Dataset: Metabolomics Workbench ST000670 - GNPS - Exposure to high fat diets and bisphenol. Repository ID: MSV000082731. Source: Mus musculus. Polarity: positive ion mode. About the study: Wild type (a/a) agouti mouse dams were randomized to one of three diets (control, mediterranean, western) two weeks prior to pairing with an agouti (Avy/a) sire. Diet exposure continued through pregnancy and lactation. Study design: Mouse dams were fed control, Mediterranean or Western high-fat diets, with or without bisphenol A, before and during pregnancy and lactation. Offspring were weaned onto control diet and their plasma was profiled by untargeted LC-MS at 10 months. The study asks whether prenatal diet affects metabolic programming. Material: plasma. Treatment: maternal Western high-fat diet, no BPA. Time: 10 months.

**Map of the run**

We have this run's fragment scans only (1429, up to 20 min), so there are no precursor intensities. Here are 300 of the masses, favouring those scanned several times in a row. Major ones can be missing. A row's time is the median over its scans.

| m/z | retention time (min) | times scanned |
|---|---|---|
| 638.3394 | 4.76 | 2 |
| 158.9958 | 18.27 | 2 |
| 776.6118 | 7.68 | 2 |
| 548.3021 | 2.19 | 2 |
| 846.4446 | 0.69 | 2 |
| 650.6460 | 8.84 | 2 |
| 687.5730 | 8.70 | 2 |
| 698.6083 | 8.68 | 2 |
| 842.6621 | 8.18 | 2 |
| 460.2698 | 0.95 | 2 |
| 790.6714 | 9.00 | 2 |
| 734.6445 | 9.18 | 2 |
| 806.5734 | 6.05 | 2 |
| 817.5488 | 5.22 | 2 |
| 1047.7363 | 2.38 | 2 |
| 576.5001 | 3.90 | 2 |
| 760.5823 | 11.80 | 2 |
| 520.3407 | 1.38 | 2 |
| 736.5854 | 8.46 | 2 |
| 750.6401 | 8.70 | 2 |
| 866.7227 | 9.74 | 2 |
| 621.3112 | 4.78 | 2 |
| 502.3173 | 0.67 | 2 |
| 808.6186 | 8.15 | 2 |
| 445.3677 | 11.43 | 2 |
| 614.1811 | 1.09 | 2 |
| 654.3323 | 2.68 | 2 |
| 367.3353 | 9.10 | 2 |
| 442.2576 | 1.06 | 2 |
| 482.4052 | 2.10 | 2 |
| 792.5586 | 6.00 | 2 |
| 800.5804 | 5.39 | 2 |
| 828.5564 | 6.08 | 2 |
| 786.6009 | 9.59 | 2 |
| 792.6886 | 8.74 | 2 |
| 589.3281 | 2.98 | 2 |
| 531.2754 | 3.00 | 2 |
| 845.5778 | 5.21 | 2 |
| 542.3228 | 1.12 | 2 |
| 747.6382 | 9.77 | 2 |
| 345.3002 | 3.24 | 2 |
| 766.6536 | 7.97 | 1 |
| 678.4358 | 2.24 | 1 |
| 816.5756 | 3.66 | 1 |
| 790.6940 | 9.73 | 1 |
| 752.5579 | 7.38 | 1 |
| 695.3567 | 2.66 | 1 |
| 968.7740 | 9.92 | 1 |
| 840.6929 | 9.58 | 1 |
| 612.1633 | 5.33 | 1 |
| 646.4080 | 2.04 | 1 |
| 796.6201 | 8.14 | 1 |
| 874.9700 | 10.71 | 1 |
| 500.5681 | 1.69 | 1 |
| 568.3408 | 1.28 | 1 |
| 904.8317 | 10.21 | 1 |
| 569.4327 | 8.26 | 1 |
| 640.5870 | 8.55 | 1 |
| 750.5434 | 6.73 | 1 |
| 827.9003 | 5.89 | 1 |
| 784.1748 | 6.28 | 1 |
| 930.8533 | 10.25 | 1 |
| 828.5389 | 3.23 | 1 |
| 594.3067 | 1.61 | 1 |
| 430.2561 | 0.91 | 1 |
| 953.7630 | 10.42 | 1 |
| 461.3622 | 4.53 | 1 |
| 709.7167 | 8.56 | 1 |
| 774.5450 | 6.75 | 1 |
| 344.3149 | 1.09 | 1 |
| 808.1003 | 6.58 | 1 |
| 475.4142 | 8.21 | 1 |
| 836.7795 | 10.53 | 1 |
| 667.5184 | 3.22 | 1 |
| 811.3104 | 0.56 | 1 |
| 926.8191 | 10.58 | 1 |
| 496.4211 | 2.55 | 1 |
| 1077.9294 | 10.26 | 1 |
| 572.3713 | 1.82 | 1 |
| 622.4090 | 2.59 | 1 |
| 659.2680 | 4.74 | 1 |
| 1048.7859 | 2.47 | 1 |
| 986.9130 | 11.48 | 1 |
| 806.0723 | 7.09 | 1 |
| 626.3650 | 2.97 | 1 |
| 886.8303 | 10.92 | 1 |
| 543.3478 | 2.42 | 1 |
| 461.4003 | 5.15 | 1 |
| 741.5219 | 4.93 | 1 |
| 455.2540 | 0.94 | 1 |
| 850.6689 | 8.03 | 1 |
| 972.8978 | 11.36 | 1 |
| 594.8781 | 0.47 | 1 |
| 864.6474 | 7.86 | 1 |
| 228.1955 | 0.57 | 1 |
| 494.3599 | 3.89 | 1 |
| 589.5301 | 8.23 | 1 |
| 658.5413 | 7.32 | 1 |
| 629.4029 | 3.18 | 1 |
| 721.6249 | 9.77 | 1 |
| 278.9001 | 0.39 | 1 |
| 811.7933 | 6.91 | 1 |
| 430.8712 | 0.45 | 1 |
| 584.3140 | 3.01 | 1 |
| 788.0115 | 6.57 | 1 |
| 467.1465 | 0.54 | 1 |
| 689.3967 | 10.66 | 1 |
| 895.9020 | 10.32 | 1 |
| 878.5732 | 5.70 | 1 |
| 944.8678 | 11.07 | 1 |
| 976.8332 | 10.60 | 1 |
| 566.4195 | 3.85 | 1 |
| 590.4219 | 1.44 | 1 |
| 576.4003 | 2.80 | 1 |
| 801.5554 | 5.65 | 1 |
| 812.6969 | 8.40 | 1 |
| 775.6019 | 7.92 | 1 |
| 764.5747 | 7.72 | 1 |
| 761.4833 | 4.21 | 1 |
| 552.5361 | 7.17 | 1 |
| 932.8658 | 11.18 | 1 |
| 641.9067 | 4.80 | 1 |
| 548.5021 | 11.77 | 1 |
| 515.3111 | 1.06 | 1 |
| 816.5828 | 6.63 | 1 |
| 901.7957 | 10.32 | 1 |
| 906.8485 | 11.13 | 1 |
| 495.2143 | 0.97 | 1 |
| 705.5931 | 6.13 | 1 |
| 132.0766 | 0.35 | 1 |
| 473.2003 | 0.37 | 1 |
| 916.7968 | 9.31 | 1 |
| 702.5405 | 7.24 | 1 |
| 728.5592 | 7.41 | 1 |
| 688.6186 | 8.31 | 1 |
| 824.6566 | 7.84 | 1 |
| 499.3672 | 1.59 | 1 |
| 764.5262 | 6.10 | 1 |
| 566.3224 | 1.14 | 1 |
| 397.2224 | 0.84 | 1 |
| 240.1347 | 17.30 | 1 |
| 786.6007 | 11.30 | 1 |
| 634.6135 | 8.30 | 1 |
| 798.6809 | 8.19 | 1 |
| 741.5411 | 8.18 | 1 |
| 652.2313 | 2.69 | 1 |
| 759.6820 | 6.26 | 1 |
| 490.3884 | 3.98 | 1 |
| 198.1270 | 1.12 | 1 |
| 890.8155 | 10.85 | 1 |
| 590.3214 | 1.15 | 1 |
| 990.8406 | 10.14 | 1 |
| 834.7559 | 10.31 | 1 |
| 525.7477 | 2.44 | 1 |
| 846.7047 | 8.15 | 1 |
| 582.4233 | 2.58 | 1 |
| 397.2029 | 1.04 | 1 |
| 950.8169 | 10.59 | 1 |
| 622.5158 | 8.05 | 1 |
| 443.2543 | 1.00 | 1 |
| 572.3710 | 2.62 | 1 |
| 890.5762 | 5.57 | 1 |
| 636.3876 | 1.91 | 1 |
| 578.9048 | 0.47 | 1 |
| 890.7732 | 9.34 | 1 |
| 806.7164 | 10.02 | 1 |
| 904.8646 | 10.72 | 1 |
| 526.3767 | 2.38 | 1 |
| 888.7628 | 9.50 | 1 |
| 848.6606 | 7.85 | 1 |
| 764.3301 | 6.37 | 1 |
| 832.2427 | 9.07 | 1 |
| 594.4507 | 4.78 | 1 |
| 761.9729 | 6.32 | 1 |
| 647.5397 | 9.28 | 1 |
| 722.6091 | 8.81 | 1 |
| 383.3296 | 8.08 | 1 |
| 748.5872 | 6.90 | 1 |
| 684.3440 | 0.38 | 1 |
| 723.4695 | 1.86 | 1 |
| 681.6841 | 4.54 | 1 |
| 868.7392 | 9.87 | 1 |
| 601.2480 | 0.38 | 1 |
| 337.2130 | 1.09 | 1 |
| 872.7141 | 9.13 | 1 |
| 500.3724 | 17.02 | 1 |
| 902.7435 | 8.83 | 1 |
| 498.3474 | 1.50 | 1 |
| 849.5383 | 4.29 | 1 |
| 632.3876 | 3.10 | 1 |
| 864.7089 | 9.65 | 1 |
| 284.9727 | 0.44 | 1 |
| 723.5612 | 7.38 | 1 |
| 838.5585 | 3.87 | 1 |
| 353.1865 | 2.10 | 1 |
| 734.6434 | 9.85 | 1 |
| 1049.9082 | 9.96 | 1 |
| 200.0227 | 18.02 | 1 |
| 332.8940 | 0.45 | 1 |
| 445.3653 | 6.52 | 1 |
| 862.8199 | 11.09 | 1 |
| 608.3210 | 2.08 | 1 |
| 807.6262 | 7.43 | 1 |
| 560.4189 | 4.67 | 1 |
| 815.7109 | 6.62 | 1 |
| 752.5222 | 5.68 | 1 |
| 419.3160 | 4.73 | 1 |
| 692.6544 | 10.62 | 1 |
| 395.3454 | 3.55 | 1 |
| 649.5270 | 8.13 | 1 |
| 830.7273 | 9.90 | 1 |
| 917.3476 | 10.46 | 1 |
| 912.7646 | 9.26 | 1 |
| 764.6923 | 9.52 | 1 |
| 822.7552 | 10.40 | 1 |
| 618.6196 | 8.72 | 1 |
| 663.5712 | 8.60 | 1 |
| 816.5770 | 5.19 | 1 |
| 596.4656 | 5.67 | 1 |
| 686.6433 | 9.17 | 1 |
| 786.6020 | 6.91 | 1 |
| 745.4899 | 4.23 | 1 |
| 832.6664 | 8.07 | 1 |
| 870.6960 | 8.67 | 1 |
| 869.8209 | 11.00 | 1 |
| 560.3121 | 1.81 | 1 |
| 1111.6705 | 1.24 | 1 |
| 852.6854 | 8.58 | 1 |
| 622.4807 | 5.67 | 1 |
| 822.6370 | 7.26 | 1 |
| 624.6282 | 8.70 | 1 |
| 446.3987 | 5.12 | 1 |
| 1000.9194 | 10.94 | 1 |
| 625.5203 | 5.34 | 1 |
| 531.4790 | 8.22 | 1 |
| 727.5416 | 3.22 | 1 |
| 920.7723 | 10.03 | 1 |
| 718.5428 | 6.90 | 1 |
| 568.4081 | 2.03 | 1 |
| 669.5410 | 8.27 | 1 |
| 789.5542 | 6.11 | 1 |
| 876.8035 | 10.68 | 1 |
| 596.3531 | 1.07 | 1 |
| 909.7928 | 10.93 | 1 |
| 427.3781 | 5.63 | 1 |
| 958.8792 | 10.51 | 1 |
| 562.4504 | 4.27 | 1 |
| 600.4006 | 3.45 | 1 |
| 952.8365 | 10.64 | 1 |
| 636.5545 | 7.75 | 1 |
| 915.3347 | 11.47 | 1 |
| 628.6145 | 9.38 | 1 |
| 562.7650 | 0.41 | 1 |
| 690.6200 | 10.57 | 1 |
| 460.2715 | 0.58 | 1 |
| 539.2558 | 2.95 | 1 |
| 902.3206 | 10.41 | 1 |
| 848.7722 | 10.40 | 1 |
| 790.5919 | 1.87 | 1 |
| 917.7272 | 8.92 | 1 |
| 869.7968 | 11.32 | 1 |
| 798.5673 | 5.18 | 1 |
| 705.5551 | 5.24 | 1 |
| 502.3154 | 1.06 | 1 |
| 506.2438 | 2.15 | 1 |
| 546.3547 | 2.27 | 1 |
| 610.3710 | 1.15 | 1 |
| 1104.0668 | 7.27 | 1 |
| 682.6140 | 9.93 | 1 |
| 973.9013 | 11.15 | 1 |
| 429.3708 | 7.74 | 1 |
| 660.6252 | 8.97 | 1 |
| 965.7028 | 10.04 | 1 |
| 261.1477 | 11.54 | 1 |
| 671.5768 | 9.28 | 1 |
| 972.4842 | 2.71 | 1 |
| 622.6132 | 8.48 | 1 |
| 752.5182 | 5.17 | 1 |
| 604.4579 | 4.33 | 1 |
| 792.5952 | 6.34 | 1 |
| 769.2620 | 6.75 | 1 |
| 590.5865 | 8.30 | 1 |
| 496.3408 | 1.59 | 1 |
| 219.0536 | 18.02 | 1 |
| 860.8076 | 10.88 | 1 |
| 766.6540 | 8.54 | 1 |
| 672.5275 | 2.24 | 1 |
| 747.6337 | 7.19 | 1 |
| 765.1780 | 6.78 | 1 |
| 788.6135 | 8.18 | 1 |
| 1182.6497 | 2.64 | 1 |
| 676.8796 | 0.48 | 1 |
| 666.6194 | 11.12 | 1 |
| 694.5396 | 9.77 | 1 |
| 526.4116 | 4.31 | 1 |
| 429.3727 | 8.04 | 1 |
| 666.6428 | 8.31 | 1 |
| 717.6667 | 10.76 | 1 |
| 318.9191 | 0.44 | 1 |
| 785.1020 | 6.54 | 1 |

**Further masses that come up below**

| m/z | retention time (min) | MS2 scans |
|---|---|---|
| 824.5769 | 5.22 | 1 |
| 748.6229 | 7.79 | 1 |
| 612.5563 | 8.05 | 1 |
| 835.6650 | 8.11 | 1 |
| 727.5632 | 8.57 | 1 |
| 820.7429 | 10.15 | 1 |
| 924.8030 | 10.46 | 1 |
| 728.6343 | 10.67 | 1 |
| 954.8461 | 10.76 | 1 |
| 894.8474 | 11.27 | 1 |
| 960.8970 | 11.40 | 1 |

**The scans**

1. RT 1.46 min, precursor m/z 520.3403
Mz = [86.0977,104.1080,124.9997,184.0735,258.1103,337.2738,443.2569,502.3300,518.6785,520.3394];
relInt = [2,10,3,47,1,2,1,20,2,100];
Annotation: LPC 18:2, C26H50NO7P, [M+H]+; lysophosphatidylcholine by its class-specific fragments.
Fragment ions:
- 520.3394 C26H51NO7P+ precursor
- 502.3300 C26H49NO6P+ (loss of H2O)
- 184.0735 C5H15NO4P+
- 124.9997 C2H6O4P+
- 104.1080 C5H14NO+

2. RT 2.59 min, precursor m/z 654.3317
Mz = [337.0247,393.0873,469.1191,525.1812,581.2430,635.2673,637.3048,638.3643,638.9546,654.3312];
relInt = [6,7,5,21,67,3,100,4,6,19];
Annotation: Tentatively CC(C)(C)c1ccc(OP2(=O)OCC3(CO2)COP(=O)(Oc2ccc(C(C)(C)C)cc2C(C)(C)C)OC3)c(C(C)(C)C)c1 (C33H50O8P2, [M+NH4]+).
Fragment ions:
- 654.3312 C33H54NO8P2+ precursor
- 637.3048 C33H51O8P2+ (loss of NH3)
- 581.2430 C29H43O8P2+ (loss of C4H11N)
- 525.1812 C25H35O8P2+
- 469.1191 C21H27O8P2+
- 393.0873 C15H23O8P2+
Structure candidates for C33H50O8P2 [M+NH4]+, most likely first:
- CC(C)(C)c1ccc(OP2(=O)OCC3(CO2)COP(=O)(Oc2ccc(C(C)(C)C)cc2C(C)(C)C)OC3)c(C(C)(C)C)c1, p=63%
- something else, p=37%

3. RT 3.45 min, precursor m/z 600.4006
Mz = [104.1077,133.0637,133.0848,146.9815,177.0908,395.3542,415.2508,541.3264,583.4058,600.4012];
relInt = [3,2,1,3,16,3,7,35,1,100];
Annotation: [M+Na]+ of LPC 22:1, C30H60NO7P.
Fragment ions:
- 600.4012 C30H60NNaO7P+ precursor
- 541.3264 C27H51NaO7P+ (loss of C3H9N)
- 395.3542 C25H47O3+
- 177.0908 C11H13O2+
- 146.9815 C2H5NaO4P+
- 104.1077 C5H14NO+

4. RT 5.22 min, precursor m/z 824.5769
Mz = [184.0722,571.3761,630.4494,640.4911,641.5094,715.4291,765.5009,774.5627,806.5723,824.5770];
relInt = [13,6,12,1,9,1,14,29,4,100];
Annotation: A weak lead: PC 36:2;O, C44H84NO9P, [M+Na]+.
Fragment ions:
- 824.5770 C44H84NNaO9P+ precursor
- 806.5723 C44H82NNaO8P+ (loss of H2O)
- 765.5009 C41H75NaO9P+ (loss of C3H9N)

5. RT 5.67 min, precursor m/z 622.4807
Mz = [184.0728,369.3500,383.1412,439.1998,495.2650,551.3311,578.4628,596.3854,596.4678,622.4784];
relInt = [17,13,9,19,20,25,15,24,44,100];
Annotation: Probably PC O-25:0, C33H68NO7P, as [M+H]+.

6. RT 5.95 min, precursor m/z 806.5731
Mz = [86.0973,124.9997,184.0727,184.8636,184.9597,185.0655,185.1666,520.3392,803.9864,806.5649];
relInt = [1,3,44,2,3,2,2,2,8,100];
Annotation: PC 38:6, C46H80NO8P, [M+H]+; phosphatidylcholine by its class-specific fragments. Sum composition; the individual chains are not resolved.
Fragment ions:
- 806.5649 C46H81NO8P+ precursor
- 520.3392 C26H51NO7P+
- 184.0727 C5H15NO4P+
- 124.9997 C2H6O4P+

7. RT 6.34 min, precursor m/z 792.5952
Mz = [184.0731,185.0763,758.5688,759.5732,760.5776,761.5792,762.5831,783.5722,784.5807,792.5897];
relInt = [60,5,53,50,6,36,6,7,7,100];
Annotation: Lipid: PC O-38:6 (C46H82NO7P, [M+H]+). Sum composition; the individual chains are not resolved.
Fragment ions:
- 792.5897 C46H83NO7P+ precursor
- 184.0731 C5H15NO4P+

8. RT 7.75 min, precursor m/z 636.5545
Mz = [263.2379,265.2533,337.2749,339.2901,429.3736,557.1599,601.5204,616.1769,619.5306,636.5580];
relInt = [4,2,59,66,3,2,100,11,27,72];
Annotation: Level 3: DG 18:1_18:2 | C39H70O5 | [M+NH4]+. Double-bond positions are not determined.
Fragment ions:
- 636.5580 C39H74NO5+ precursor
- 619.5306 C39H71O5+ (loss of NH3)
- 601.5204 C39H69O4+ (loss of H2O + NH3)
- 339.2901 C21H39O3+
- 337.2749 C21H37O3+

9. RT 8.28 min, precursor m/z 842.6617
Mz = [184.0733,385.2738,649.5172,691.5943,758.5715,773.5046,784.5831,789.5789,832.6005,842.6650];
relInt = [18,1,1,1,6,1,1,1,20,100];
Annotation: Fragments are those of a phosphatidylcholine. Mass fits PC 40:2, C48H92NO8P, as [M+H]+. Only the total of carbons and double bonds is known.
Fragment ions:
- 842.6650 C48H93NO8P+ precursor
- 784.5831 C44H83NO8P+ (loss of C4H10)
- 758.5715 C42H81NO8P+ (loss of C6H12)
- 649.5172 C36H74O7P+
- 184.0733 C5H15NO4P+

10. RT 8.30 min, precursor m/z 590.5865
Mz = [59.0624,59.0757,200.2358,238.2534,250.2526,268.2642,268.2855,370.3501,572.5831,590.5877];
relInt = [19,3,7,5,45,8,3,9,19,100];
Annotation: Probably Cer 39:1;O2, C39H77NO3, as [M+H-H2O]+.
Fragment ions:
- 590.5877 C39H76NO2+ precursor
- 268.2642 C17H34NO+
- 250.2526 C17H32N+
- 238.2534 C16H32N+

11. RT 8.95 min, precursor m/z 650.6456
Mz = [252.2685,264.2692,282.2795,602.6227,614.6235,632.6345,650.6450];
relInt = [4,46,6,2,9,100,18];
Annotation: Cer 18:1;O2/24:0, C42H83NO3, [M+H]+; ceramide by its class-specific fragments.
Fragment ions:
- 650.6450 C42H84NO3+ precursor
- 632.6345 C42H82NO2+ (loss of H2O)
- 614.6235 C42H80NO+ (loss of 2 H2O)
- 282.2795 C18H36NO+
- 264.2692 C18H34N+

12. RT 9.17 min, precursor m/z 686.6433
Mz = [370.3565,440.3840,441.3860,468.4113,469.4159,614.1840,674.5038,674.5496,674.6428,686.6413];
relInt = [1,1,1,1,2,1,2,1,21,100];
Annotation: [M+Na]+ of Cer 43:1;O2, C43H85NO3. Another ion of the same compound would help confirm this.

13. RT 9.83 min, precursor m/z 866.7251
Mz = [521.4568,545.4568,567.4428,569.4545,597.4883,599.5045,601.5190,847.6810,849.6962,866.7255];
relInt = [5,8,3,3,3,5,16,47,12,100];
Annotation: Level 3: TG 52:7 | C55H92O6 | [M+NH4]+. Only the total of carbons and double bonds is known.
Fragment ions:
- 866.7255 C55H96NO6+ precursor
- 849.6962 C55H93O6+ (loss of NH3)
- 601.5190 C39H69O4+
- 599.5045 C39H67O4+
- 597.4883 C39H65O4+
- 569.4545 C37H61O4+
- 567.4428 C37H59O4+
- 545.4568 C35H61O4+
- 521.4568 C33H61O4+

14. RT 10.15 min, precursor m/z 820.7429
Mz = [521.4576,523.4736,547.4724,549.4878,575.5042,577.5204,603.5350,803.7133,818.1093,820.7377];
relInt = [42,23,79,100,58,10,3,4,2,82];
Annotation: Level 3: TG 48:2 | C51H94O6 | [M+NH4]+. Only the total of carbons and double bonds is known.
Fragment ions:
- 820.7377 C51H98NO6+ precursor
- 803.7133 C51H95O6+ (loss of NH3)
- 577.5204 C37H69O4+
- 575.5042 C37H67O4+
- 549.4878 C35H65O4+
- 547.4724 C35H63O4+
- 523.4736 C33H63O4+
- 521.4576 C33H61O4+

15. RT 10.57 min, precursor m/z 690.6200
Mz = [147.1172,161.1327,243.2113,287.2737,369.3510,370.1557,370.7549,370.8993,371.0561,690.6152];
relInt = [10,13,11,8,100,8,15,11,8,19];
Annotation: Fragments are those of a cholesteryl ester. Mass fits CE 20:4, C47H76O2, as [M+NH4]+.
Fragment ions:
- 690.6152 C47H80NO2+ precursor
- 369.3510 C27H45+
- 287.2737 C21H35+
- 243.2113 C18H27+
- 161.1327 C12H17+
- 147.1172 C11H15+

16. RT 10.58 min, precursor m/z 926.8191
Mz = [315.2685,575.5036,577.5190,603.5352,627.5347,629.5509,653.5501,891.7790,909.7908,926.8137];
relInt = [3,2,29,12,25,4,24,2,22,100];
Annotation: Level 3: TG 56:5 | C59H104O6 | [M+NH4]+.
Fragment ions:
- 926.8137 C59H108NO6+ precursor
- 909.7908 C59H105O6+ (loss of NH3)
- 891.7790 C59H103O5+ (loss of H2O + NH3)
- 653.5501 C43H73O4+
- 629.5509 C41H73O4+
- 627.5347 C41H71O4+
- 603.5352 C39H71O4+
- 577.5190 C37H69O4+
- 575.5036 C37H67O4+
- 315.2685 C22H35O+

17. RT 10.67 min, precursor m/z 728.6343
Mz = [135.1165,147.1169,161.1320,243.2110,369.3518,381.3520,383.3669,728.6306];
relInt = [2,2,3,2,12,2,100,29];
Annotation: Tentatively SE 28:1/22:6, CCC=CCC=CCC=CCC=CCC=CCC=CCCC(=O)OC1CCC2(C)C(=CCC3C2CCC2(C)C(C(C)CCC(C)C(C)C)CCC32)C1 or a related isomer (C50H78O2, [M+NH4]+).
Fragment ions:
- 728.6306 C50H82NO2+ precursor
- 383.3669 C28H47+
- 369.3518 C27H45+

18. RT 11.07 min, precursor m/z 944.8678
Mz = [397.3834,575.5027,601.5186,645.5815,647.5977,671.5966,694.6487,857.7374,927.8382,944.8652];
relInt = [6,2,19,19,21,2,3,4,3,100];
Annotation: Level 3: TG 57:3 | C60H110O6 | [M+NH4]+. Sum composition; the individual chains are not resolved.
Fragment ions:
- 944.8652 C60H114NO6+ precursor
- 927.8382 C60H111O6+ (loss of NH3)
- 671.5966 C44H79O4+
- 647.5977 C42H79O4+
- 645.5815 C42H77O4+
- 601.5186 C39H69O4+
- 575.5027 C37H67O4+
- 397.3834 C29H49+

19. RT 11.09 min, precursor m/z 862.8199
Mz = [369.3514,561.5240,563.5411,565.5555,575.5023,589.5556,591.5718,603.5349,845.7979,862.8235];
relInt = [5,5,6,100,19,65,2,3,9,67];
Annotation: Level 3: C55H104O5 | [M+NH4]+ | TG O-52:2 or isomer. Sum composition; the individual chains are not resolved.
Fragment ions:
- 862.8235 C55H108NO5+ precursor
- 591.5718 C39H75O3+
- 589.5556 C39H73O3+
- 565.5555 C37H73O3+

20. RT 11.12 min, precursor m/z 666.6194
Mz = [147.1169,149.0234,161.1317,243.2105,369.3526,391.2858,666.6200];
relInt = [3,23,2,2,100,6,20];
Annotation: Fragments are those of a cholesteryl ester. Mass fits CE 18:2, C45H76O2, as [M+NH4]+.
Fragment ions:
- 666.6200 C45H80NO2+ precursor
- 369.3526 C27H45+

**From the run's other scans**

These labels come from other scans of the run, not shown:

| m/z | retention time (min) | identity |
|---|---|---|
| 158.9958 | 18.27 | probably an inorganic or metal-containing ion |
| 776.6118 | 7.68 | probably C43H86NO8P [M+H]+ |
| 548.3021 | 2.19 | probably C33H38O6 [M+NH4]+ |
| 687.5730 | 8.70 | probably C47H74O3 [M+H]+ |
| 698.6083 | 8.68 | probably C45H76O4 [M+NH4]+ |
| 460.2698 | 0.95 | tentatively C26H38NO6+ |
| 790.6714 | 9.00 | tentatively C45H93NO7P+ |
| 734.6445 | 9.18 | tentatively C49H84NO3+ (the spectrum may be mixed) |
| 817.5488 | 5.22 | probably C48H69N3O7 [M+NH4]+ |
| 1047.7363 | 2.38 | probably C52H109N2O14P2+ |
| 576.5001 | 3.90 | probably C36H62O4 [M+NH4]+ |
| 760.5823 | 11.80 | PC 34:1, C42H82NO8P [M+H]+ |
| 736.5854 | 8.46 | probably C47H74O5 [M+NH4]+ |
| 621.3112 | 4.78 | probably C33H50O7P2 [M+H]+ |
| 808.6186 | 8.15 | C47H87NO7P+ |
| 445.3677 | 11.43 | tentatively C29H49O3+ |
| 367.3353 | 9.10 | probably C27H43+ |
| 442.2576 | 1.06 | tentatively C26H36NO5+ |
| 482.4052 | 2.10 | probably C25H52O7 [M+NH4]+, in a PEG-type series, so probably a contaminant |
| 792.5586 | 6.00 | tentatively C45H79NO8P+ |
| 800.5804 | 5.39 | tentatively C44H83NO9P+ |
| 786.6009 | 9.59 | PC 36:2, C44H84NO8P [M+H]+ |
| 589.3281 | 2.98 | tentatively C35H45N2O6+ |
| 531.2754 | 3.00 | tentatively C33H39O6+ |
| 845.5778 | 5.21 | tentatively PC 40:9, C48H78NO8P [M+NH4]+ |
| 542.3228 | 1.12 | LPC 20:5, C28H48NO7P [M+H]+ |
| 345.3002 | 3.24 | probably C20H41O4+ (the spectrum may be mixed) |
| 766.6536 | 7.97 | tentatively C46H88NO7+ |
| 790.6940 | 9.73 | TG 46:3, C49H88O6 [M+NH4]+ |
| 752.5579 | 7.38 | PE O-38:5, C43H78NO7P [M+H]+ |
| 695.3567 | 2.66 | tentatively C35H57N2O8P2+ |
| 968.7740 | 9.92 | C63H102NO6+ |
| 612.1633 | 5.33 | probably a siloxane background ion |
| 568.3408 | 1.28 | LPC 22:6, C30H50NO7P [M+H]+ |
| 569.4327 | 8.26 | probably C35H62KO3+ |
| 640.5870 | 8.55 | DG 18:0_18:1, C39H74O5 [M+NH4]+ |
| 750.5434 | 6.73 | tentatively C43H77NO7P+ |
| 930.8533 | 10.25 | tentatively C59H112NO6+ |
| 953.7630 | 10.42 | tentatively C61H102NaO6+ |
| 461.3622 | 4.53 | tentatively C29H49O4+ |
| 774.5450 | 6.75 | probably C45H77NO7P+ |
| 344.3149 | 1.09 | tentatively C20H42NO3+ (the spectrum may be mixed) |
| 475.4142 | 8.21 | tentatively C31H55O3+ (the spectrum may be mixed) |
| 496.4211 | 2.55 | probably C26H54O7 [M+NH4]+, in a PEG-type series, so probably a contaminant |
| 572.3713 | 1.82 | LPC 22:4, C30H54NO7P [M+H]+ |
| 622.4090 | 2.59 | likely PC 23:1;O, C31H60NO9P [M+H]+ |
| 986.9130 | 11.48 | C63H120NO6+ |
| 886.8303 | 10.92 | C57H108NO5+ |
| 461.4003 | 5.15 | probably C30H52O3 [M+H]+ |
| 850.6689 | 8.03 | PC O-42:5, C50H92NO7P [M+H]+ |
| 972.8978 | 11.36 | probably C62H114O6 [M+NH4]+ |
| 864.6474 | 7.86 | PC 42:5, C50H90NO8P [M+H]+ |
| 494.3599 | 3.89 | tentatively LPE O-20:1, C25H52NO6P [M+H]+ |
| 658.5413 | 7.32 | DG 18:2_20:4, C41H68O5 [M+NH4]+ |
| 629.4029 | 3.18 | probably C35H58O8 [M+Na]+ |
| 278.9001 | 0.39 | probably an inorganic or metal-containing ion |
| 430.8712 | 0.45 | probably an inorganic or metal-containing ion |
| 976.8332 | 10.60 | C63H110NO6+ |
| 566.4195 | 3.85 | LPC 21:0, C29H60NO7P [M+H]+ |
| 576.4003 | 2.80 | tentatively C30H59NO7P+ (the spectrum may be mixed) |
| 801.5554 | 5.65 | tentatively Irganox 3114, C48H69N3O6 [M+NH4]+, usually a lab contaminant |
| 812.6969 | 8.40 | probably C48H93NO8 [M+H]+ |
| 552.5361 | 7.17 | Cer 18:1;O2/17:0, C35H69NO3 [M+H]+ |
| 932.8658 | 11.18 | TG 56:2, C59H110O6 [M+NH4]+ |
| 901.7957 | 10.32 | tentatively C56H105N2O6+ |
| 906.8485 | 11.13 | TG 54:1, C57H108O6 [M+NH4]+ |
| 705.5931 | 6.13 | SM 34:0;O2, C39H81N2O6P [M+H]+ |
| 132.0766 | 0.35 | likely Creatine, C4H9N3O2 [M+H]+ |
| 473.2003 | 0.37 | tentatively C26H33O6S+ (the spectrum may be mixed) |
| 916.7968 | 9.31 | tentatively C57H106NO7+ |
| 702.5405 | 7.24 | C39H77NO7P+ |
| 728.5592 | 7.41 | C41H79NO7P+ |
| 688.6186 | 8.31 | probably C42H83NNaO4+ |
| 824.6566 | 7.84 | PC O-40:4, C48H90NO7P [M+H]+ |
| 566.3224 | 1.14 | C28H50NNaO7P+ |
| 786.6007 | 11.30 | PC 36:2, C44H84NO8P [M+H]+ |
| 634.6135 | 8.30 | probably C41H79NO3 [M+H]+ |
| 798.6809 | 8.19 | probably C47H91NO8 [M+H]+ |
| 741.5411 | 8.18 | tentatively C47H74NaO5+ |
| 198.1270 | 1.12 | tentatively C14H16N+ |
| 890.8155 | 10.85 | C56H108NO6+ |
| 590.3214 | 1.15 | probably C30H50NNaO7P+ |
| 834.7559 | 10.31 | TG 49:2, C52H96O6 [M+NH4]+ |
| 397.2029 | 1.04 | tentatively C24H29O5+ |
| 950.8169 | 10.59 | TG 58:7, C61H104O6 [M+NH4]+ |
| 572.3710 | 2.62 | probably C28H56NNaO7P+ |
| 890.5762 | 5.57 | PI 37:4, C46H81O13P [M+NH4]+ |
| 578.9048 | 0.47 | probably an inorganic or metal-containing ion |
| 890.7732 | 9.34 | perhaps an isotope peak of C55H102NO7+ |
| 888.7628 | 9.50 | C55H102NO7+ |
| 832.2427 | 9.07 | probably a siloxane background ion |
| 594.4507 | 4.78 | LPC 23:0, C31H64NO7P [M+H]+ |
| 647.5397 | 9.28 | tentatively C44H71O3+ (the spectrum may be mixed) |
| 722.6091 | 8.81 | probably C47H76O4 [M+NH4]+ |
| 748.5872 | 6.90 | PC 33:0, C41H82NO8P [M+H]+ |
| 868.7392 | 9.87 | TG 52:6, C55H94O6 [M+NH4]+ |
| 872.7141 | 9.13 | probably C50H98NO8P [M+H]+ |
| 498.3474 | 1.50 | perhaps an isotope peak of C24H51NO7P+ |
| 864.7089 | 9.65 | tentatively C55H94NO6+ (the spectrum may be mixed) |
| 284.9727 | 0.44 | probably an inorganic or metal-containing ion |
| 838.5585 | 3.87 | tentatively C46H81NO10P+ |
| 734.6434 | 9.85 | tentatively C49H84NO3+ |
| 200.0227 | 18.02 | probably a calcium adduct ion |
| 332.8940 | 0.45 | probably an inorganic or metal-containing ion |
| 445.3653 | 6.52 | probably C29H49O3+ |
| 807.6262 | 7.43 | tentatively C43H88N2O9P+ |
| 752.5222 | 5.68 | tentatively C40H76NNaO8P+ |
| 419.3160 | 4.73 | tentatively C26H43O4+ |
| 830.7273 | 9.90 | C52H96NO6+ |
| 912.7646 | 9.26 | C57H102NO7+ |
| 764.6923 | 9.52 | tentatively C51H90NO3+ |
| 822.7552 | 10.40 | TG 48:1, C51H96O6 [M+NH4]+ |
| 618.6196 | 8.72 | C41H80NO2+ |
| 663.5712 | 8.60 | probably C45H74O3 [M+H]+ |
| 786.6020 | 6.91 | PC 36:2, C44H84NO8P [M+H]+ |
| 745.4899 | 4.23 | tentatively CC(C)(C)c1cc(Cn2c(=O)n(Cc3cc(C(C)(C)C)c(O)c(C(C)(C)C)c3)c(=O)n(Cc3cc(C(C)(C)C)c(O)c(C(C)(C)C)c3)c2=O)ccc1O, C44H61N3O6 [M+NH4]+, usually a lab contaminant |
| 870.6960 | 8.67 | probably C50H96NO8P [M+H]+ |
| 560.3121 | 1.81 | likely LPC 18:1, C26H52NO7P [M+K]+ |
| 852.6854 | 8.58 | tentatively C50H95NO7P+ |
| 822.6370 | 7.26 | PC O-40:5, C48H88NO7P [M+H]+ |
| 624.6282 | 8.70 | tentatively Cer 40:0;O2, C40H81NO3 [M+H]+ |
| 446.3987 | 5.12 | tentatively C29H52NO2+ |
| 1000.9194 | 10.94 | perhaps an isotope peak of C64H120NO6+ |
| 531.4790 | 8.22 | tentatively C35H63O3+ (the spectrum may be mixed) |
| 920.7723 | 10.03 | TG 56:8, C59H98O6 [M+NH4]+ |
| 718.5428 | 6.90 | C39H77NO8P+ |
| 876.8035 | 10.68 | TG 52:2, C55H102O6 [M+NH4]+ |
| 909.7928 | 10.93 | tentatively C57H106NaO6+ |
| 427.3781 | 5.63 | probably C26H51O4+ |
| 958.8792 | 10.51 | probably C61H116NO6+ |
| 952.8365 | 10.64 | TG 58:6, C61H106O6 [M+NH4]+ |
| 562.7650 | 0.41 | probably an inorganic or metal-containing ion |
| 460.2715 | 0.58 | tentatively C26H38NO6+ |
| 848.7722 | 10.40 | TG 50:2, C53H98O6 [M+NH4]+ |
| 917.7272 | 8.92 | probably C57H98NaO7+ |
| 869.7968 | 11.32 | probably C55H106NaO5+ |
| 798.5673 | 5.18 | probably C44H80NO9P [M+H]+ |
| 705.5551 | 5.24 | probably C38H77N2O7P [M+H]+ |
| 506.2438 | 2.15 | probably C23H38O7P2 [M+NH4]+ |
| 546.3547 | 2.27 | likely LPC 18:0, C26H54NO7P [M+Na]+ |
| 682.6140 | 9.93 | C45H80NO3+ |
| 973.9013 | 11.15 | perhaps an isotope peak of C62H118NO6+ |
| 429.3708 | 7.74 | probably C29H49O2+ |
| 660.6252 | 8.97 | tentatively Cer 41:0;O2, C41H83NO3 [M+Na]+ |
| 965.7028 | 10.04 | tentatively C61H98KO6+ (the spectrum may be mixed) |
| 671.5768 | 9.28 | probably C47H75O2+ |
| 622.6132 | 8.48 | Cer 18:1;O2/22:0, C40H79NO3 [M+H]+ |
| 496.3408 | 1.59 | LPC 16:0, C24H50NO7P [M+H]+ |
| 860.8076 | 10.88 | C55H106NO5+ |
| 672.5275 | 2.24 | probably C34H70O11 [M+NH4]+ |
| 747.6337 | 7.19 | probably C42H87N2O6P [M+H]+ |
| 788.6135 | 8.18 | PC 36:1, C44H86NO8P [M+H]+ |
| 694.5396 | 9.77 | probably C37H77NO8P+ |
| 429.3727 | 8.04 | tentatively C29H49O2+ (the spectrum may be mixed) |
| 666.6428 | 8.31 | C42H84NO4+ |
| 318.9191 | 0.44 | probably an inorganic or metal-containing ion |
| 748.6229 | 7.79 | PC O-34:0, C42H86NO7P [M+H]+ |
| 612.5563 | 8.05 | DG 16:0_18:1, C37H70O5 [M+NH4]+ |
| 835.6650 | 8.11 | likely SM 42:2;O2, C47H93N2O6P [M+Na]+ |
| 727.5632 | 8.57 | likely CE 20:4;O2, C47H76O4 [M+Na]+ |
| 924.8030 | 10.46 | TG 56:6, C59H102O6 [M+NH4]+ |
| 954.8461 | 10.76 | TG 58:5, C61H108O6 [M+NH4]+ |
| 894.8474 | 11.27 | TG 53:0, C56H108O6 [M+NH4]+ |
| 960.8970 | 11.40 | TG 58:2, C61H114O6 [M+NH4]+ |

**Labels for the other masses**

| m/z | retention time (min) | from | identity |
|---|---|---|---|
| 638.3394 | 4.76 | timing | probably [M+NH4]+ of the molecule that gives 621.3112 (C33H50O7P2) |
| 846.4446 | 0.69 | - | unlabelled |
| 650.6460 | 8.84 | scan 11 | Cer 18:1;O2/24:0, C42H83NO3 [M+H]+ |
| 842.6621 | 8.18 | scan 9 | PC 40:2, C48H92NO8P [M+H]+ |
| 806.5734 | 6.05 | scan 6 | PC 38:6, C46H80NO8P [M+H]+ |
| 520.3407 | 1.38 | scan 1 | LPC 18:2, C26H50NO7P [M+H]+ |
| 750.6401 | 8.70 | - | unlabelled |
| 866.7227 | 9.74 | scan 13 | TG 52:7, C55H92O6 [M+NH4]+ |
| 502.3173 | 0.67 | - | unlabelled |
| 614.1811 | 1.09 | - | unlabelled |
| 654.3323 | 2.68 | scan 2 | tentatively CC(C)(C)c1ccc(OP2(=O)OCC3(CO2)COP(=O)(Oc2ccc(C(C)(C)C)cc2C(C)(C)C)OC3)c(C(C)(C)C)c1, C33H50O8P2 [M+NH4]+, usually a lab contaminant |
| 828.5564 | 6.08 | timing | probably [M+Na]+ of the molecule that gives 806.5734 (PC 38:6) |
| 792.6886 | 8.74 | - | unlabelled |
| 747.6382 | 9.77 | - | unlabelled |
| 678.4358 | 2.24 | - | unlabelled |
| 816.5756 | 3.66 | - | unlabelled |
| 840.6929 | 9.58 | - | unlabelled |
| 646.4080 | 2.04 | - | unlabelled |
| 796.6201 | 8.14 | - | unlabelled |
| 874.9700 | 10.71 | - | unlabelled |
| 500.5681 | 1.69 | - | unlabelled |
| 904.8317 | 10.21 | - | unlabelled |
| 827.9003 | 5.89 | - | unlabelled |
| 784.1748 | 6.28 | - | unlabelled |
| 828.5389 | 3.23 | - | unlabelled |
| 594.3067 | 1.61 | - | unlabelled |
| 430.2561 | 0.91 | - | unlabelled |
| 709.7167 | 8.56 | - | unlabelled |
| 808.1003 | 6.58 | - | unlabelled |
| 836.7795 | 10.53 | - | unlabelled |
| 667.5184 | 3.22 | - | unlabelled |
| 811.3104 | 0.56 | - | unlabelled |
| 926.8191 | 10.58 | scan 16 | TG 56:5, C59H104O6 [M+NH4]+ |
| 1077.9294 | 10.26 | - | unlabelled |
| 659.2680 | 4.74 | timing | probably [M+K]+ of the molecule that gives 621.3112 (C33H50O7P2) |
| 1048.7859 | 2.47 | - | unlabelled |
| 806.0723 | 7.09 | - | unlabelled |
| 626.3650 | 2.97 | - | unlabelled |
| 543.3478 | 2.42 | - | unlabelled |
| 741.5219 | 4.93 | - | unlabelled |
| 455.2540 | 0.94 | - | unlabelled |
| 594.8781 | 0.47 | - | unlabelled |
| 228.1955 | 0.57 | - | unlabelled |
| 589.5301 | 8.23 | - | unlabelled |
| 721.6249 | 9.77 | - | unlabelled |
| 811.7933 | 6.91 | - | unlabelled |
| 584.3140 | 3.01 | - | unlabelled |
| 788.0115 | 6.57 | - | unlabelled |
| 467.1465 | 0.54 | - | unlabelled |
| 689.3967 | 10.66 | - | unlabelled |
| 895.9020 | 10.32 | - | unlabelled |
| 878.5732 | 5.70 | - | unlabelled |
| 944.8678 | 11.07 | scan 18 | TG 57:3, C60H110O6 [M+NH4]+ |
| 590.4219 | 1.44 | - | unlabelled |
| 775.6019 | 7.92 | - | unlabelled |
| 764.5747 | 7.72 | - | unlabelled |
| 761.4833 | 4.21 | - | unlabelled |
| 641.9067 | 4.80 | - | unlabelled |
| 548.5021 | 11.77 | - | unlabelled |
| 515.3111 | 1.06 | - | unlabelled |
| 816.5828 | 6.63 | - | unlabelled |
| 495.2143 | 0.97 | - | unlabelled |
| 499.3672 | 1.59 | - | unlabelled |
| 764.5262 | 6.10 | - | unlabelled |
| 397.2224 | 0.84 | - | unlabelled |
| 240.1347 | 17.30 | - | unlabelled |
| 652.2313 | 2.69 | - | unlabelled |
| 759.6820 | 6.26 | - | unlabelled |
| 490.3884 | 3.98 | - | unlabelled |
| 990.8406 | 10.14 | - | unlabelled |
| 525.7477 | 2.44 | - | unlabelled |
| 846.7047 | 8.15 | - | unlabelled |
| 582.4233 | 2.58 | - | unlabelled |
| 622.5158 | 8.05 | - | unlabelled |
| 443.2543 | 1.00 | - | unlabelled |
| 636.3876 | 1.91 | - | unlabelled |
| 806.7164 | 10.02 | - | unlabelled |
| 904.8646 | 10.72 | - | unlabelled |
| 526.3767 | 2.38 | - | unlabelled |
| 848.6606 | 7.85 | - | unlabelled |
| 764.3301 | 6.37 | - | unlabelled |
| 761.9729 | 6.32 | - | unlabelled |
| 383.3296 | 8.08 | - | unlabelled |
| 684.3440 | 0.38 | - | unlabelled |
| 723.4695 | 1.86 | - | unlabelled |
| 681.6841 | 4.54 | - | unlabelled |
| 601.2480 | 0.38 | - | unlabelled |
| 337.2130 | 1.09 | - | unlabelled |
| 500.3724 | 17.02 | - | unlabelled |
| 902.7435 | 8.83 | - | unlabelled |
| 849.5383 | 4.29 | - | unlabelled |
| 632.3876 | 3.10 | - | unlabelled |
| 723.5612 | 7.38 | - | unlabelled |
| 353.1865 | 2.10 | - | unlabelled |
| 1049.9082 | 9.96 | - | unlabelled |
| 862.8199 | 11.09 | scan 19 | tentatively TG O-52:2 or an isomer, C55H104O5 [M+NH4]+ |
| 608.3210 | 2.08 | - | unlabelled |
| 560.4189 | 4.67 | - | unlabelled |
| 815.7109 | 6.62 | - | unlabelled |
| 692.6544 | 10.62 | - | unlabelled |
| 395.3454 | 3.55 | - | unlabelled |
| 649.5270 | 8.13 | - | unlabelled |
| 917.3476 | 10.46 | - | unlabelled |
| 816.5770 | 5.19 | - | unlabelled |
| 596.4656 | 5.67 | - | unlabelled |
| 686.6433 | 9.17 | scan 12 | likely Cer 43:1;O2, C43H85NO3 [M+Na]+ |
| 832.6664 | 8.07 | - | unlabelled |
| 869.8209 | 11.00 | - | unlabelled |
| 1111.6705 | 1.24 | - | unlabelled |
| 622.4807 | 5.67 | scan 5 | likely PC O-25:0, C33H68NO7P [M+H]+ |
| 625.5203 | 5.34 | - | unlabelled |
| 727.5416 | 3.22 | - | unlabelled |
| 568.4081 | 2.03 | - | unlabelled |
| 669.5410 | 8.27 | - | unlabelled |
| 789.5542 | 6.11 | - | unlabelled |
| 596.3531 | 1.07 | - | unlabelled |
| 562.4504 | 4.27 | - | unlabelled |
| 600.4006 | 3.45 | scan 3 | LPC 22:1, C30H60NO7P [M+Na]+ |
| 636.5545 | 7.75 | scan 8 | DG 18:1_18:2, C39H70O5 [M+NH4]+ |
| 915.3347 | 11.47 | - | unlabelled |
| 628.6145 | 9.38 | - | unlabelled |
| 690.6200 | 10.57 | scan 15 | CE 20:4, C47H76O2 [M+NH4]+ |
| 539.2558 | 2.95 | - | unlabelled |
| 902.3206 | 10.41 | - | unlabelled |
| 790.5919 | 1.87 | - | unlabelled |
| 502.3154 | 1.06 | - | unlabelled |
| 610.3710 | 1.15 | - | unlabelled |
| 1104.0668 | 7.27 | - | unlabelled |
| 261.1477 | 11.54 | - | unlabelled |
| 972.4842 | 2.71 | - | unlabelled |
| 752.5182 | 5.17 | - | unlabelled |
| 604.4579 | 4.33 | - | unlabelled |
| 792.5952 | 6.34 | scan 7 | PC O-38:6, C46H82NO7P [M+H]+ |
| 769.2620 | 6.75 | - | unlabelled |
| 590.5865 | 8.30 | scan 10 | likely Cer 39:1;O2, C39H77NO3 [M+H-H2O]+ |
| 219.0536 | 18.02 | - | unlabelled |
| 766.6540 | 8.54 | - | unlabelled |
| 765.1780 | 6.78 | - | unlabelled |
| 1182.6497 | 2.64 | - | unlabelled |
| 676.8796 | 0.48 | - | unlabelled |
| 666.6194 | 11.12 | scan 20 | CE 18:2, C45H76O2 [M+NH4]+ |
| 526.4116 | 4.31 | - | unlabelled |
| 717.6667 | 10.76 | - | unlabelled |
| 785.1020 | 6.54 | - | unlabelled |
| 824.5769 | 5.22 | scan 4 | tentatively PC 36:2;O, C44H84NO9P [M+Na]+ |
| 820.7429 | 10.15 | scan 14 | TG 48:2, C51H94O6 [M+NH4]+ |
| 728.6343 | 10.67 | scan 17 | tentatively SE 28:1/22:6 or an isomer, C50H78O2 [M+NH4]+ |

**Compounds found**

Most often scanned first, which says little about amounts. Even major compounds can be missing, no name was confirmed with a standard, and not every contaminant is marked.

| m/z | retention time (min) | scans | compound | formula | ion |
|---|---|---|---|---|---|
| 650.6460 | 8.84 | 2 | Cer 18:1;O2/24:0 | C42H83NO3 | [M+H]+ |
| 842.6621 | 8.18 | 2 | PC 40:2 | C48H92NO8P | [M+H]+ |
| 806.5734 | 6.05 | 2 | PC 38:6 | C46H80NO8P | [M+H]+ |
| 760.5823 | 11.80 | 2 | PC 34:1 | C42H82NO8P | [M+H]+ |
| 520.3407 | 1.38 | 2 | LPC 18:2 | C26H50NO7P | [M+H]+ |
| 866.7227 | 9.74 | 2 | TG 52:7 | C55H92O6 | [M+NH4]+ |
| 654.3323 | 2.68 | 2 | tentatively CC(C)(C)c1ccc(OP2(=O)OCC3(CO2)COP(=O)(Oc2ccc(C(C)(C)C)cc2C(C)(C)C)OC3)c(C(C)(C)C)c1, usually a lab contaminant | C33H50O8P2 | [M+NH4]+ |
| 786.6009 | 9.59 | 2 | PC 36:2 | C44H84NO8P | [M+H]+ |
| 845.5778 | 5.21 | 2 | tentatively PC 40:9 | C48H78NO8P | [M+NH4]+ |
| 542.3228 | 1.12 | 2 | LPC 20:5 | C28H48NO7P | [M+H]+ |
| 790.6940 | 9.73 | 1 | TG 46:3 | C49H88O6 | [M+NH4]+ |
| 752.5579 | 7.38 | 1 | PE O-38:5 | C43H78NO7P | [M+H]+ |
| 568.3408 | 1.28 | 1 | LPC 22:6 | C30H50NO7P | [M+H]+ |
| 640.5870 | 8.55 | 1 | DG 18:0_18:1 | C39H74O5 | [M+NH4]+ |
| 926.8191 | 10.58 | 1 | TG 56:5 | C59H104O6 | [M+NH4]+ |
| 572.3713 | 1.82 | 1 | LPC 22:4 | C30H54NO7P | [M+H]+ |
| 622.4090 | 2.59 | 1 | likely PC 23:1;O | C31H60NO9P | [M+H]+ |
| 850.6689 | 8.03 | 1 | PC O-42:5 | C50H92NO7P | [M+H]+ |
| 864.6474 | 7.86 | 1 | PC 42:5 | C50H90NO8P | [M+H]+ |
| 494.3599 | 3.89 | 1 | tentatively LPE O-20:1 | C25H52NO6P | [M+H]+ |
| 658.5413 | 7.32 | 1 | DG 18:2_20:4 | C41H68O5 | [M+NH4]+ |
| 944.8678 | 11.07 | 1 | TG 57:3 | C60H110O6 | [M+NH4]+ |
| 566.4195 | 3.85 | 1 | LPC 21:0 | C29H60NO7P | [M+H]+ |
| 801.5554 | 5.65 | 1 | tentatively Irganox 3114, usually a lab contaminant | C48H69N3O6 | [M+NH4]+ |
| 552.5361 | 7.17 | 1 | Cer 18:1;O2/17:0 | C35H69NO3 | [M+H]+ |
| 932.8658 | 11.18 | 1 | TG 56:2 | C59H110O6 | [M+NH4]+ |
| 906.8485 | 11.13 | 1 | TG 54:1 | C57H108O6 | [M+NH4]+ |
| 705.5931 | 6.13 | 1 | SM 34:0;O2 | C39H81N2O6P | [M+H]+ |
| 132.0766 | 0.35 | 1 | likely Creatine | C4H9N3O2 | [M+H]+ |
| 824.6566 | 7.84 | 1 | PC O-40:4 | C48H90NO7P | [M+H]+ |
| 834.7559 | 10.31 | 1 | TG 49:2 | C52H96O6 | [M+NH4]+ |
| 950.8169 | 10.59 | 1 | TG 58:7 | C61H104O6 | [M+NH4]+ |
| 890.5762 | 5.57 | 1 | PI 37:4 | C46H81O13P | [M+NH4]+ |
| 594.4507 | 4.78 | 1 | LPC 23:0 | C31H64NO7P | [M+H]+ |
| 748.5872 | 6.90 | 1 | PC 33:0 | C41H82NO8P | [M+H]+ |
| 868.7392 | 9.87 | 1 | TG 52:6 | C55H94O6 | [M+NH4]+ |
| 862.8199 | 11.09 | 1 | tentatively TG O-52:2 or an isomer | C55H104O5 | [M+NH4]+ |
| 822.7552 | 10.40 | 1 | TG 48:1 | C51H96O6 | [M+NH4]+ |
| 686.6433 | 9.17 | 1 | likely Cer 43:1;O2 | C43H85NO3 | [M+Na]+ |
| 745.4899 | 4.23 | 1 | tentatively CC(C)(C)c1cc(Cn2c(=O)n(Cc3cc(C(C)(C)C)c(O)c(C(C)(C)C)c3)c(=O)n(Cc3cc(C(C)(C)C)c(O)c(C(C)(C)C)c3)c2=O)ccc1O, usually a lab contaminant | C44H61N3O6 | [M+NH4]+ |
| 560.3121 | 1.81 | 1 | likely LPC 18:1 | C26H52NO7P | [M+K]+ |
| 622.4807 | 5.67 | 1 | likely PC O-25:0 | C33H68NO7P | [M+H]+ |
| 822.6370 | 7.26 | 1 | PC O-40:5 | C48H88NO7P | [M+H]+ |
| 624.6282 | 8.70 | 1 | tentatively Cer 40:0;O2 | C40H81NO3 | [M+H]+ |
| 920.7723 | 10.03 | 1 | TG 56:8 | C59H98O6 | [M+NH4]+ |
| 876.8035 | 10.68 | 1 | TG 52:2 | C55H102O6 | [M+NH4]+ |
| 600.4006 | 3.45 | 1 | LPC 22:1 | C30H60NO7P | [M+Na]+ |
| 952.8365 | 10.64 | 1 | TG 58:6 | C61H106O6 | [M+NH4]+ |
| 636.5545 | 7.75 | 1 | DG 18:1_18:2 | C39H70O5 | [M+NH4]+ |
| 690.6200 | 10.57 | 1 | CE 20:4 | C47H76O2 | [M+NH4]+ |
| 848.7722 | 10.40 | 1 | TG 50:2 | C53H98O6 | [M+NH4]+ |
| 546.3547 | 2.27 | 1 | likely LPC 18:0 | C26H54NO7P | [M+Na]+ |
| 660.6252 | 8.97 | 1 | tentatively Cer 41:0;O2 | C41H83NO3 | [M+Na]+ |
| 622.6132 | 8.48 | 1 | Cer 18:1;O2/22:0 | C40H79NO3 | [M+H]+ |
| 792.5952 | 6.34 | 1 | PC O-38:6 | C46H82NO7P | [M+H]+ |
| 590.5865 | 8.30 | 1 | likely Cer 39:1;O2 | C39H77NO3 | [M+H-H2O]+ |
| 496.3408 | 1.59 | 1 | LPC 16:0 | C24H50NO7P | [M+H]+ |
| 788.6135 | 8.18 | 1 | PC 36:1 | C44H86NO8P | [M+H]+ |
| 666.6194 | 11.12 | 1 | CE 18:2 | C45H76O2 | [M+NH4]+ |
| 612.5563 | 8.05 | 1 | DG 16:0_18:1 | C37H70O5 | [M+NH4]+ |
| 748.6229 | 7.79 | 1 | PC O-34:0 | C42H86NO7P | [M+H]+ |
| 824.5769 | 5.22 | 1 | tentatively PC 36:2;O | C44H84NO9P | [M+Na]+ |
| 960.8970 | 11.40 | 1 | TG 58:2 | C61H114O6 | [M+NH4]+ |
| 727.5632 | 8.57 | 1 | likely CE 20:4;O2 | C47H76O4 | [M+Na]+ |
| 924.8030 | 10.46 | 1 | TG 56:6 | C59H102O6 | [M+NH4]+ |
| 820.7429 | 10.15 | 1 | TG 48:2 | C51H94O6 | [M+NH4]+ |
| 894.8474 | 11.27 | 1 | TG 53:0 | C56H108O6 | [M+NH4]+ |
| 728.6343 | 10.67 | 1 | tentatively SE 28:1/22:6 or an isomer | C50H78O2 | [M+NH4]+ |
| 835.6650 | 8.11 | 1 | likely SM 42:2;O2 | C47H93N2O6P | [M+Na]+ |
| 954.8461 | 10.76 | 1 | TG 58:5 | C61H108O6 | [M+NH4]+ |